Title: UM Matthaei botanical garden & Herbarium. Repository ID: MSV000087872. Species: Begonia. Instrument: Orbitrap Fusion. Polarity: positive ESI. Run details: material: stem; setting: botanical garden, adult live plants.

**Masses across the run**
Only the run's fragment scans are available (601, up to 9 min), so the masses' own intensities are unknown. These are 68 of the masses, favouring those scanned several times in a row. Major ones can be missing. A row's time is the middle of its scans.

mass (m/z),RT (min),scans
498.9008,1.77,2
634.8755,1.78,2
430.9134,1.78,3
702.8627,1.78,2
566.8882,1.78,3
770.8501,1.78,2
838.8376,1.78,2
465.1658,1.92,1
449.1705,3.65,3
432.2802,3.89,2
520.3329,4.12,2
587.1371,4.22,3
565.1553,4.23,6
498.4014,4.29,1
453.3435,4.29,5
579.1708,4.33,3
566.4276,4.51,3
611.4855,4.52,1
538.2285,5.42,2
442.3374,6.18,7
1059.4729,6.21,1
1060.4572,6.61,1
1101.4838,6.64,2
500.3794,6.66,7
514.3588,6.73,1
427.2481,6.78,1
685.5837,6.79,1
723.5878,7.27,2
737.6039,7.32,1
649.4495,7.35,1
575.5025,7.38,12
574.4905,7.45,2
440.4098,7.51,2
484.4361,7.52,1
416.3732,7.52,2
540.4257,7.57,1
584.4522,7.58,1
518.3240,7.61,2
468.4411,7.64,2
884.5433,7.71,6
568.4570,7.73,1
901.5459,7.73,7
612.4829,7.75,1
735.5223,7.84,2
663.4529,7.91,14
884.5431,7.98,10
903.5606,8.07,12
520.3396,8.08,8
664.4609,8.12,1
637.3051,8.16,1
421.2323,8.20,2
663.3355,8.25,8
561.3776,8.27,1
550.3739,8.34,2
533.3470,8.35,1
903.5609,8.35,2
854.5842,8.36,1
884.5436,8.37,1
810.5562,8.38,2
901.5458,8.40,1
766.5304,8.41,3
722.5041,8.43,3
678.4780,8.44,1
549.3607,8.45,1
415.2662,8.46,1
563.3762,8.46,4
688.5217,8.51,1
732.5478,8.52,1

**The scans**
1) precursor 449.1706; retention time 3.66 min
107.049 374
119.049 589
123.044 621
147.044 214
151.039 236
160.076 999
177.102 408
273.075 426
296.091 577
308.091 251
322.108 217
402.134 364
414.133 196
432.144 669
Ion C25H25N2O6+, likely [M+H]+ of C25H24N2O6; structure open. Confidence 0.94.
Fragment ions: 432.144: C25H22NO6+ (loss of NH3); 414.133: C25H20NO5+ (loss of H2O + NH3); 402.134: C24H20NO5+ (loss of CH5NO); 322.108: C19H16NO4+ (loss of C6H9NO2); 308.091: C18H14NO4+ (loss of C7H11NO2); 296.091: C17H14NO4+ (loss of C8H11NO2); 273.075: C15H13O5+ (loss of C10H12N2O); 177.102: C10H13N2O+; 160.076: C10H10NO+; 151.039: C8H7O3+; 147.044: C9H7O2+; 123.044: C7H7O2+; 119.049: C8H7O+; 107.049: C7H7O+

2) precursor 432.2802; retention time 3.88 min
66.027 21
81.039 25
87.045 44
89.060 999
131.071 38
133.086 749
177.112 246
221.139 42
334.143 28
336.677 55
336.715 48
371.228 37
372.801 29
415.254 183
[M+NH4]+ of C18H38O10, probably Nonaethylene glycol, OCCOCCOCCOCCOCCOCCOCCOCCOCCO. Confidence 0.88. Class: Organooxygen compounds.
Candidates for C18H38O10 [M+NH4]+, with the chance of each: Nonaethylene glycol, OCCOCCOCCOCCOCCOCCOCCOCCOCCO, p=0.88; not listed, p=0.12
Fragment ions: 415.254: C18H39O10+ (loss of NH3); 221.139: C10H21O5+ (*CCOCCOCCOCCOCCO); 177.112: C8H17O4+ (*CCOCCOCCOCCO); 133.086: C6H13O3+ (*CCOCCOCCO); 89.060: C4H9O2+ (*CCOCCO); 87.045: C4H7O2+

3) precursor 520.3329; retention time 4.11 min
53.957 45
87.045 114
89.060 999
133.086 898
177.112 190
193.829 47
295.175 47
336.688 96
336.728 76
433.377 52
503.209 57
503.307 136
Formula C22H46O12, ion [M+NH4]+. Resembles undecaethylene glycol (OCCOCCOCCOCCOCCOCCOCCOCCOCCOCCOCCO) but not peak for peak; possibly an isomer.
Fragment ions: 503.307: C22H47O12+ (loss of NH3); 177.112: C8H17O4+; 133.086: C6H13O3+; 89.060: C4H9O2+; 87.045: C4H7O2+

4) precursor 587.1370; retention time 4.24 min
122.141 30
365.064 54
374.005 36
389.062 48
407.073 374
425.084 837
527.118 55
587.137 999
Tentatively O=c1cc(-c2ccc(O)cc2)oc2cc(OC3OC(CO)C(O)C(O)C3O)c(C3OCC(O)C(O)C3O)c(O)c12 or a related isomer (C26H28O14, [M+Na]+). Confidence 0.52.
Candidates for C26H28O14 [M+Na]+, with the chance of each: O=c1cc(-c2ccc(O)cc2)oc2cc(OC3OC(CO)C(O)C(O)C3O)c(C3OCC(O)C(O)C3O)c(O)c12, p=0.38; not listed, p=0.62
Fragment ions: 587.137: precursor; 425.084: C20H18NaO9+ (loss of C6H10O5); 407.073: C20H16NaO8+ (loss of C6H12O6); 389.062: C20H14NaO7+ (loss of C6H14O7)

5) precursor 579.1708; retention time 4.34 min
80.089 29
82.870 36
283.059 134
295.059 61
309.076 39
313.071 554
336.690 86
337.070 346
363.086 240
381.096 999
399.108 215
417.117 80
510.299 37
Tentatively CC1OC(c2c(OC3OC(CO)C(O)C(O)C3O)cc3oc(-c4ccc(O)cc4)cc(=O)c3c2O)C(O)C(O)C1O or a related isomer (C27H30O14, [M+H]+). Confidence 0.51.
Fragment ions: 417.117: C21H21O9+ (loss of C6H10O5); 399.108: C21H19O8+ (loss of C6H12O6); 381.096: C21H17O7+ (loss of C6H14O7); 337.070: C19H13O6+; 313.071: C17H13O6+; 283.059: C16H11O5+

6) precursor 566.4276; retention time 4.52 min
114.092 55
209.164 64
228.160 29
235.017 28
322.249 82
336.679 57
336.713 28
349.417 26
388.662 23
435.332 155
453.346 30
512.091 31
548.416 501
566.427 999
Tentatively O=C1CCCCCNC(=O)CCCCCNC(=O)CCCCCNC(=O)CCCCCNC(=O)CCCCCN1 (C30H55N5O5, [M+H]+). Confidence 0.62. Class: Lactams.
Candidates for C30H55N5O5 [M+H]+, with the chance of each: O=C1CCCCCNC(=O)CCCCCNC(=O)CCCCCNC(=O)CCCCCNC(=O)CCCCCN1, p=0.62; not listed, p=0.38
Fragment ions: 566.427: precursor; 548.416: C30H54N5O4+ (loss of H2O); 435.332: C24H43N4O3+ (loss of C6H13NO2); 322.249: C18H32N3O2+; 228.160: C12H22NO3+; 209.164: C12H21N2O+; 114.092: C6H12NO+

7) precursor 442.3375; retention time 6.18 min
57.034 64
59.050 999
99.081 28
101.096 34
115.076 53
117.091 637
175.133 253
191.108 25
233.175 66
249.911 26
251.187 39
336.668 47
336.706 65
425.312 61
[M+NH4]+ of C21H44O8, probably PPG (7), CC(O)COC(C)COC(C)COC(C)COC(C)COC(C)COC(C)CO. Confidence 0.86. Class: Organooxygen compounds.
Candidates for C21H44O8 [M+NH4]+, with the chance of each: PPG (7), CC(O)COC(C)COC(C)COC(C)COC(C)COC(C)COC(C)CO, p=0.86; CC(O)COCC(C)OCC(C)OCC(C)OCC(C)OCC(C)OCC(C)O, p=0.03; not listed, p=0.11
Fragment ions: 425.312: C21H45O8+ (loss of NH3); 233.175: C12H25O4+; 175.133: C9H19O3+; 117.091: C6H13O2+; 115.076: C6H11O2+; 59.050: C3H7O+; 57.034: C3H5O+

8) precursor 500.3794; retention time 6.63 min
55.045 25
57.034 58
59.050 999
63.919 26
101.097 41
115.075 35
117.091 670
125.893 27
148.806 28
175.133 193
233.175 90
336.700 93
[M+NH4]+ of C24H50O9, probably PPG (8), CC(O)COC(C)COC(C)COC(C)COC(C)COC(C)COC(C)COC(C)CO. Confidence 0.72. Class: Organooxygen compounds.
Candidates for C24H50O9 [M+NH4]+, with the chance of each: PPG (8), CC(O)COC(C)COC(C)COC(C)COC(C)COC(C)COC(C)COC(C)CO, p=0.72; CC(O)COC(C)COC(C)COC(C)COCC(C)OCC(C)OCC(C)OCC(C)O, p=0.06; not listed, p=0.22
Fragment ions: 233.175: C12H25O4+; 175.133: C9H19O3+; 117.091: C6H13O2+; 101.097: C6H13O+; 59.050: C3H7O+; 57.034: C3H5O+

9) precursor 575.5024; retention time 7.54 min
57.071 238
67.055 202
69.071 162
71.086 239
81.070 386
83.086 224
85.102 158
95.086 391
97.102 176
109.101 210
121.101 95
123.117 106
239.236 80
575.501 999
Ion C37H67O4+, likely [M+H-H2O]+ of C37H68O5; structure open. Confidence 0.94.
Fragment ions: 575.501: precursor; 239.236: C16H31O+; 123.117: C9H15+; 121.101: C9H13+; 109.101: C8H13+; 97.102: C7H13+; 95.086: C7H11+; 85.102: C6H13+; 83.086: C6H11+; 81.070: C6H9+; 71.086: C5H11+; 69.071: C5H9+; 67.055: C5H7+; 57.071: C4H9+

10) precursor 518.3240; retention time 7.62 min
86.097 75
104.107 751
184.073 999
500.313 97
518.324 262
lysophosphatidylcholine; LPC 18:3; C26H48NO7P; [M+H]+.
Fragment ions: 518.324: precursor; 500.313: C26H47NO6P+ (loss of H2O); 184.073: C5H15NO4P+; 104.107: C5H14NO+; 86.097: C5H12N+

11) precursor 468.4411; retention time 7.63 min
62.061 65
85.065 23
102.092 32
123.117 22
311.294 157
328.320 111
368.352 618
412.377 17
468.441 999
[M+H]+ of C29H57NO3; probably CCCCCCCCCCCCCCCCCC(=O)OCCN1C(C)(C)CC(O)CC1(C)C or a near isomer. Confidence 0.71.
Fragment ions: 468.441: precursor; 368.352: C23H46NO2+ (loss of C6H12O); 328.320: C20H42NO2+ (loss of C9H16O); 311.294: C20H39O2+ (loss of C9H19NO); 102.092: C5H12NO+; 62.061: C2H8NO+

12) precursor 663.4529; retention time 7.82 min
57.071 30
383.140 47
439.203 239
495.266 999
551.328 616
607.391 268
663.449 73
[M+H]+, C42H63O4P, CC(C)(C)c1ccc(OP(=O)(Oc2ccc(C(C)(C)C)cc2C(C)(C)C)Oc2ccc(C(C)(C)C)cc2C(C)(C)C)c(C(C)(C)C)c1, Tris(2,4-di-tert-butylphenyl)phosphate [level 2].
Fragment ions: 663.449: precursor; 607.391: C38H56O4P+ (loss of C4H8); 551.328: C34H48O4P+ (loss of C8H16); 495.266: C30H40O4P+ (loss of C12H24); 439.203: C26H32O4P+; 383.140: C22H24O4P+

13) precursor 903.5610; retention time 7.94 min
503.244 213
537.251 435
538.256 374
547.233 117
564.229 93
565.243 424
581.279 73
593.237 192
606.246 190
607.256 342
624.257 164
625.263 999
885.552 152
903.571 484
Tentatively C=Cc1c(C)c2cc3nc(c4c5nc(cc6[nH]c(cc1[nH]2)c(C)c6CC)C(C)=C5C(=O)OC4(O)C(=O)OC)C(CCC(=O)OCC=C(C)CCCC(C)CCCC(C)CCCC(C)C)C3C or a related isomer (C55H74N4O7, [M+H]+). Confidence 0.62.
Fragment ions: 903.571: precursor; 885.552: C55H73N4O6+ (loss of H2O); 625.263: C35H37N4O7+; 624.257: C35H36N4O7+•; 607.256: C35H35N4O6+; 606.246: C35H34N4O6+•; 593.237: C34H33N4O6+; 581.279: C34H37N4O5+; 565.243: C33H33N4O5+; 547.233: C33H31N4O4+; 538.256: C29H36N3O7+; 537.251: C32H33N4O4+

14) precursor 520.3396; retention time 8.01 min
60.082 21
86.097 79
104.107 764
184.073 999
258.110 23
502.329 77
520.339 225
Level 3: LPC 18:2 | C26H50NO7P | [M+H]+.
Fragment ions: 520.339: precursor; 502.329: C26H49NO6P+ (loss of H2O); 184.073: C5H15NO4P+; 104.107: C5H14NO+; 86.097: C5H12N+

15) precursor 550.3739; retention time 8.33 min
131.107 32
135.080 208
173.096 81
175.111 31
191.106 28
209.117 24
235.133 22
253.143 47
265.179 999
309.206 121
Tentatively CCCCOCCOCC(O)COc1ccc(C(C)(C)c2ccc(OCC(O)COCCCC)cc2)cc1 (C31H48O7, [M+NH4]+). Confidence 0.65. Class: Benzene and substituted derivatives.
Candidates for C31H48O7 [M+NH4]+, with the chance of each: CCCCOCCOCC(O)COc1ccc(C(C)(C)c2ccc(OCC(O)COCCCC)cc2)cc1, p=0.65; CC(C)COCCOCC(O)COc1ccc(C(C)(C)c2ccc(OCC(O)COCC(C)C)cc2)cc1 (in silico), p=0.03; not listed, p=0.32
Fragment ions: 309.206: C18H29O4+; 265.179: C16H25O3+; 253.143: C14H21O4+; 173.096: C12H13O+; 135.080: C9H11O+

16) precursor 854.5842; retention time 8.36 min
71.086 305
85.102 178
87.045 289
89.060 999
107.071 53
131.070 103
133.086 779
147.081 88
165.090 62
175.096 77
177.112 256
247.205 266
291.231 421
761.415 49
Tentatively CCCCCCCCCc1ccc(OCCOCCOCCOCCOCCOCCOCCOCCOCCOCCOCCOCCOCCOCCO)cc1 or a related isomer (C43H80O15, [M+NH4]+). Confidence 0.52.
Candidates for C43H80O15 [M+NH4]+, with the chance of each: CCCCCCCCCc1ccc(OCCOCCOCCOCCOCCOCCOCCOCCOCCOCCOCCOCCOCCOCCO)cc1, p=0.33; CCC(C)CCC(CC)c1ccc(OCCOCCOCCOCCOCCOCCOCCOCCOCCOCCOCCOCCOCCOCCO)cc1, p=0.06; CCCCCCC(C)(C)c1ccc(OCCOCCOCCOCCOCCOCCOCCOCCOCCOCCOCCOCCOCCOCCO)cc1, p=0.04; not listed, p=0.57
Fragment ions: 291.231: C19H31O2+; 247.205: C17H27O+; 177.112: C8H17O4+; 175.096: C8H15O4+; 165.090: C10H13O2+; 147.081: C10H11O+; 133.086: C6H13O3+; 131.070: C6H11O3+; 107.071: C4H11O3+; 89.060: C4H9O2+; 87.045: C4H7O2+; 85.102: C6H13+; 71.086: C5H11+

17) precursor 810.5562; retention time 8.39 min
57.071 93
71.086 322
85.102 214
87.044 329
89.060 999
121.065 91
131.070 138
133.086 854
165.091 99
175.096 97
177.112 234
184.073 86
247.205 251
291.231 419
Tentatively CCCCCCCCCc1ccc(OCCOCCOCCOCCOCCOCCOCCOCCOCCOCCOCCOCCOCCO)cc1 or a related isomer (C41H76O14, [M+NH4]+). Confidence 0.52.
Candidates for C41H76O14 [M+NH4]+, with the chance of each: CCCCCCCCCc1ccc(OCCOCCOCCOCCOCCOCCOCCOCCOCCOCCOCCOCCOCCO)cc1, p=0.23; CCCCCCC(C)(C)c1ccc(OCCOCCOCCOCCOCCOCCOCCOCCOCCOCCOCCOCCOCCO)cc1, p=0.05; CCC(C)CCC(CC)c1ccc(OCCOCCOCCOCCOCCOCCOCCOCCOCCOCCOCCOCCOCCO)cc1, p=0.05; CCCCCC(C)(CC)c1ccc(OCCOCCOCCOCCOCCOCCOCCOCCOCCOCCOCCOCCOCCO)cc1, p=0.03; not listed, p=0.64
Fragment ions: 291.231: C19H31O2+; 247.205: C17H27O+; 177.112: C8H17O4+; 175.096: C8H15O4+; 165.091: C10H13O2+; 133.086: C6H13O3+; 131.070: C6H11O3+; 121.065: C8H9O+; 89.060: C4H9O2+; 87.044: C4H7O2+; 85.102: C6H13+; 71.086: C5H11+; 57.071: C4H9+

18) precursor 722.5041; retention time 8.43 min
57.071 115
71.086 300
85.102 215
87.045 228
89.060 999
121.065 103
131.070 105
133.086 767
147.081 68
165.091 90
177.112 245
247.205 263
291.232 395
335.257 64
Tentatively CCCCCCCCCc1ccc(OCCOCCOCCOCCOCCOCCOCCOCCOCCOCCOCCO)cc1 or a related isomer (C37H68O12, [M+NH4]+). Confidence 0.53.
Candidates for C37H68O12 [M+NH4]+, with the chance of each: CCCCCCCCCc1ccc(OCCOCCOCCOCCOCCOCCOCCOCCOCCOCCOCCO)cc1, p=0.37; CCCCCCC(C)(C)c1ccc(OCCOCCOCCOCCOCCOCCOCCOCCOCCOCCOCCO)cc1, p=0.11; CCC(C)CCC(CC)c1ccc(OCCOCCOCCOCCOCCOCCOCCOCCOCCOCCOCCO)cc1, p=0.06; not listed, p=0.46
Fragment ions: 335.257: C21H35O3+; 291.232: C19H31O2+; 247.205: C17H27O+; 177.112: C8H17O4+; 165.091: C10H13O2+; 147.081: C10H11O+; 133.086: C6H13O3+; 131.070: C6H11O3+; 121.065: C8H9O+; 89.060: C4H9O2+; 87.045: C4H7O2+; 85.102: C6H13+; 71.086: C5H11+; 57.071: C4H9+

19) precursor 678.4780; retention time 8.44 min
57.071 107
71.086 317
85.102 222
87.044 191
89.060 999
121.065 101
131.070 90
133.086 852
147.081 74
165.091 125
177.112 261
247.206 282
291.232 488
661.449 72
Tentatively CCCCCCCCCc1ccc(OCCOCCOCCOCCOCCOCCOCCOCCOCCOCCO)cc1 or a related isomer (C35H64O11, [M+NH4]+). Confidence 0.52.
Candidates for C35H64O11 [M+NH4]+, with the chance of each: CCCCCCCCCc1ccc(OCCOCCOCCOCCOCCOCCOCCOCCOCCOCCO)cc1, p=0.18; CCCCCCC(C)(C)c1ccc(OCCOCCOCCOCCOCCOCCOCCOCCOCCOCCO)cc1, p=0.14; CC(C)CC(C)CC(C)c1ccc(OCCOCCOCCOCCOCCOCCOCCOCCOCCOCCO)cc1, p=0.06; not listed, p=0.62
Fragment ions: 291.232: C19H31O2+; 247.206: C17H27O+; 177.112: C8H17O4+; 165.091: C10H13O2+; 147.081: C10H11O+; 133.086: C6H13O3+; 131.070: C6H11O3+; 121.065: C8H9O+; 89.060: C4H9O2+; 87.044: C4H7O2+; 85.102: C6H13+; 71.086: C5H11+; 57.071: C4H9+

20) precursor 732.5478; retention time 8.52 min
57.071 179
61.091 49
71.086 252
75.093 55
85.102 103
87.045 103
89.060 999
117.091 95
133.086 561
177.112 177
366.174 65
Tentatively CCCCCCCCCCCCOCCOCCOCCOCCOCCOCCOCCOCCOCCOCCOCCOCCO or a related isomer (C36H74O13, [M+NH4]+). Confidence 0.55.
Fragment ions: 177.112: C8H17O4+; 133.086: C6H13O3+; 117.091: C6H13O2+; 89.060: C4H9O2+; 87.045: C4H7O2+; 85.102: C6H13+; 71.086: C5H11+; 57.071: C4H9+

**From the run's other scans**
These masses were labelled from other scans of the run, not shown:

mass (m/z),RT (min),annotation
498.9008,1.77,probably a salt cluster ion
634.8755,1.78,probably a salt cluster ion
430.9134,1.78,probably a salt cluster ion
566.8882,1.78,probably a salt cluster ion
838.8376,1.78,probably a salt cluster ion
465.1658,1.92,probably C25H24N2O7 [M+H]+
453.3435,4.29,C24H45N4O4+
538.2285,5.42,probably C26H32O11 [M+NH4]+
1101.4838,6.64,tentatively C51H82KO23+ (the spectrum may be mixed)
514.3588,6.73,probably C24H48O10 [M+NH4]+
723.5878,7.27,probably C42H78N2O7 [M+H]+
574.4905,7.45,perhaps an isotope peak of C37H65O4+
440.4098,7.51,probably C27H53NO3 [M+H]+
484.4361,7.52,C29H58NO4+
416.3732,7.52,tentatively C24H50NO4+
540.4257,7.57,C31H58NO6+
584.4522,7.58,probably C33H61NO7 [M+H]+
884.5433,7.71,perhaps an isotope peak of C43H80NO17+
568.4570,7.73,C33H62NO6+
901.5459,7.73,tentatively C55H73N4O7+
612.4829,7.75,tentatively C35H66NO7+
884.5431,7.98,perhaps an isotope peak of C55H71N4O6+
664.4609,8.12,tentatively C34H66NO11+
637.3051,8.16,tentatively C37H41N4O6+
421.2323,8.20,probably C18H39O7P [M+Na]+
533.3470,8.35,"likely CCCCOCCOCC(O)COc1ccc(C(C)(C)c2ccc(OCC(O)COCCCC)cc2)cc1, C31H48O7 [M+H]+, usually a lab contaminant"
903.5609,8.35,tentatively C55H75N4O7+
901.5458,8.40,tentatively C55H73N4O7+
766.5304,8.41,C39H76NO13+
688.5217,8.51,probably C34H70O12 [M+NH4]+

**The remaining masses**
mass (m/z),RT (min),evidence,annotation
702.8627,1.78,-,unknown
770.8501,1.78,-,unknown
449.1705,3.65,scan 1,probably C25H24N2O6 [M+H]+
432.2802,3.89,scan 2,"likely Nonaethylene glycol, C18H38O10 [M+NH4]+, usually a lab contaminant"
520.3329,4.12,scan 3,"tentatively undecaethylene glycol or an isomer, C22H46O12 [M+NH4]+, usually a lab contaminant"
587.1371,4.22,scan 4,"tentatively O=c1cc(-c2ccc(O)cc2)oc2cc(OC3OC(CO)C(O)C(O)C3O)c(C3OCC(O)C(O)C3O)c(O)c12 or an isomer, C26H28O14 [M+Na]+"
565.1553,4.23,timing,probably [M+H]+ of the molecule that gives 587.1371 (C26H28O14)
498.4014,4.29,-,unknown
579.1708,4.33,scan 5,"tentatively CC1OC(c2c(OC3OC(CO)C(O)C(O)C3O)cc3oc(-c4ccc(O)cc4)cc(=O)c3c2O)C(O)C(O)C1O or an isomer, C27H30O14 [M+H]+"
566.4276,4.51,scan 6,"tentatively O=C1CCCCCNC(=O)CCCCCNC(=O)CCCCCNC(=O)CCCCCNC(=O)CCCCCN1, C30H55N5O5 [M+H]+, usually a lab contaminant"
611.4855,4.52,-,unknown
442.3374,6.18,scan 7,"likely PPG (7), C21H44O8 [M+NH4]+, usually a lab contaminant"
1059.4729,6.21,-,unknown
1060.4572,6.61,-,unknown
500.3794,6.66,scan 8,"likely PPG (8), C24H50O9 [M+NH4]+, usually a lab contaminant"
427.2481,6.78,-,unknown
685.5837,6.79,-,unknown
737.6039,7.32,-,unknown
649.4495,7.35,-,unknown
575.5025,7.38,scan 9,probably C37H68O5 [M+H-H2O]+
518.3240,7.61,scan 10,"LPC 18:3, C26H48NO7P [M+H]+"
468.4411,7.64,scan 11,"likely CCCCCCCCCCCCCCCCCC(=O)OCCN1C(C)(C)CC(O)CC1(C)C or an isomer, C29H57NO3 [M+H]+, usually a lab contaminant"
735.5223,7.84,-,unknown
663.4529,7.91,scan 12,"putatively Tris(2,4-di-tert-butylphenyl)phosphate, C42H63O4P [M+H]+, usually a lab contaminant"
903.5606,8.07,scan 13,"tentatively C=Cc1c(C)c2cc3nc(c4c5nc(cc6[nH]c(cc1[nH]2)c(C)c6CC)C(C)=C5C(=O)OC4(O)C(=O)OC)C(CCC(=O)OCC=C(C)CCCC(C)CCCC(C)CCCC(C)C)C3C or an isomer, C55H74N4O7 [M+H]+"
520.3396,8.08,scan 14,"LPC 18:2, C26H50NO7P [M+H]+"
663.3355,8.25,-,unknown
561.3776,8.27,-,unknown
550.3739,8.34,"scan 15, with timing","probably [M+NH4]+ of the molecule that gives 533.3470 (C31H48O7), usually a lab contaminant"
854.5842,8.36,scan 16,"tentatively CCCCCCCCCc1ccc(OCCOCCOCCOCCOCCOCCOCCOCCOCCOCCOCCOCCOCCOCCO)cc1 or an isomer, C43H80O15 [M+NH4]+, usually a lab contaminant"
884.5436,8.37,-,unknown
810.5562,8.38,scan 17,"tentatively CCCCCCCCCc1ccc(OCCOCCOCCOCCOCCOCCOCCOCCOCCOCCOCCOCCOCCO)cc1 or an isomer, C41H76O14 [M+NH4]+, usually a lab contaminant"
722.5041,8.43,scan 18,"tentatively CCCCCCCCCc1ccc(OCCOCCOCCOCCOCCOCCOCCOCCOCCOCCOCCO)cc1 or an isomer, C37H68O12 [M+NH4]+, usually a lab contaminant"
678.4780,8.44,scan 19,"tentatively CCCCCCCCCc1ccc(OCCOCCOCCOCCOCCOCCOCCOCCOCCOCCO)cc1 or an isomer, C35H64O11 [M+NH4]+, usually a lab contaminant"
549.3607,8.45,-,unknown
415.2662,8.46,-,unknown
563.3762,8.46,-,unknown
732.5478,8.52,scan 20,"tentatively CCCCCCCCCCCCOCCOCCOCCOCCOCCOCCOCCOCCOCCOCCOCCOCCO or an isomer, C36H74O13 [M+NH4]+, usually a lab contaminant"

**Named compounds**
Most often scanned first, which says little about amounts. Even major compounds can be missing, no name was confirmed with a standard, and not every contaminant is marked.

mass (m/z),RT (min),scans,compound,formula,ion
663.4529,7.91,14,"putatively Tris(2,4-di-tert-butylphenyl)phosphate, usually a lab contaminant",C42H63O4P,[M+H]+
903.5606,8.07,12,tentatively C=Cc1c(C)c2cc3nc(c4c5nc(cc6[nH]c(cc1[nH]2)c(C)c6CC)C(C)=C5C(=O)OC4(O)C(=O)OC)C(CCC(=O)OCC=C(C)CCCC(C)CCCC(C)CCCC(C)C)C3C or an isomer,C55H74N4O7,[M+H]+
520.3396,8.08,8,LPC 18:2,C26H50NO7P,[M+H]+
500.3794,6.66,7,"likely PPG (8), usually a lab contaminant",C24H50O9,[M+NH4]+
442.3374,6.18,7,"likely PPG (7), usually a lab contaminant",C21H44O8,[M+NH4]+
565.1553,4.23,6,tentatively O=c1cc(-c2ccc(O)cc2)oc2cc(OC3OC(CO)C(O)C(O)C3O)c(C3OCC(O)C(O)C3O)c(O)c12 or an isomer,C26H28O14,probably [M+H]+
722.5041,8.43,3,"tentatively CCCCCCCCCc1ccc(OCCOCCOCCOCCOCCOCCOCCOCCOCCOCCOCCO)cc1 or an isomer, usually a lab contaminant",C37H68O12,[M+NH4]+
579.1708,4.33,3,tentatively CC1OC(c2c(OC3OC(CO)C(O)C(O)C3O)cc3oc(-c4ccc(O)cc4)cc(=O)c3c2O)C(O)C(O)C1O or an isomer,C27H30O14,[M+H]+
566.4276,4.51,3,"tentatively O=C1CCCCCNC(=O)CCCCCNC(=O)CCCCCNC(=O)CCCCCNC(=O)CCCCCN1, usually a lab contaminant",C30H55N5O5,[M+H]+
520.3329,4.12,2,"tentatively undecaethylene glycol or an isomer, usually a lab contaminant",C22H46O12,[M+NH4]+
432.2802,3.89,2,"likely Nonaethylene glycol, usually a lab contaminant",C18H38O10,[M+NH4]+
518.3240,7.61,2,LPC 18:3,C26H48NO7P,[M+H]+
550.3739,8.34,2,"likely CCCCOCCOCC(O)COc1ccc(C(C)(C)c2ccc(OCC(O)COCCCC)cc2)cc1, usually a lab contaminant",C31H48O7,probably [M+NH4]+
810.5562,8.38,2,"tentatively CCCCCCCCCc1ccc(OCCOCCOCCOCCOCCOCCOCCOCCOCCOCCOCCOCCOCCO)cc1 or an isomer, usually a lab contaminant",C41H76O14,[M+NH4]+
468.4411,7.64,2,"likely CCCCCCCCCCCCCCCCCC(=O)OCCN1C(C)(C)CC(O)CC1(C)C or an isomer, usually a lab contaminant",C29H57NO3,[M+H]+
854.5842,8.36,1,"tentatively CCCCCCCCCc1ccc(OCCOCCOCCOCCOCCOCCOCCOCCOCCOCCOCCOCCOCCOCCO)cc1 or an isomer, usually a lab contaminant",C43H80O15,[M+NH4]+
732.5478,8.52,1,"tentatively CCCCCCCCCCCCOCCOCCOCCOCCOCCOCCOCCOCCOCCOCCOCCOCCO or an isomer, usually a lab contaminant",C36H74O13,[M+NH4]+
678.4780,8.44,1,"tentatively CCCCCCCCCc1ccc(OCCOCCOCCOCCOCCOCCOCCOCCOCCOCCO)cc1 or an isomer, usually a lab contaminant",C35H64O11,[M+NH4]+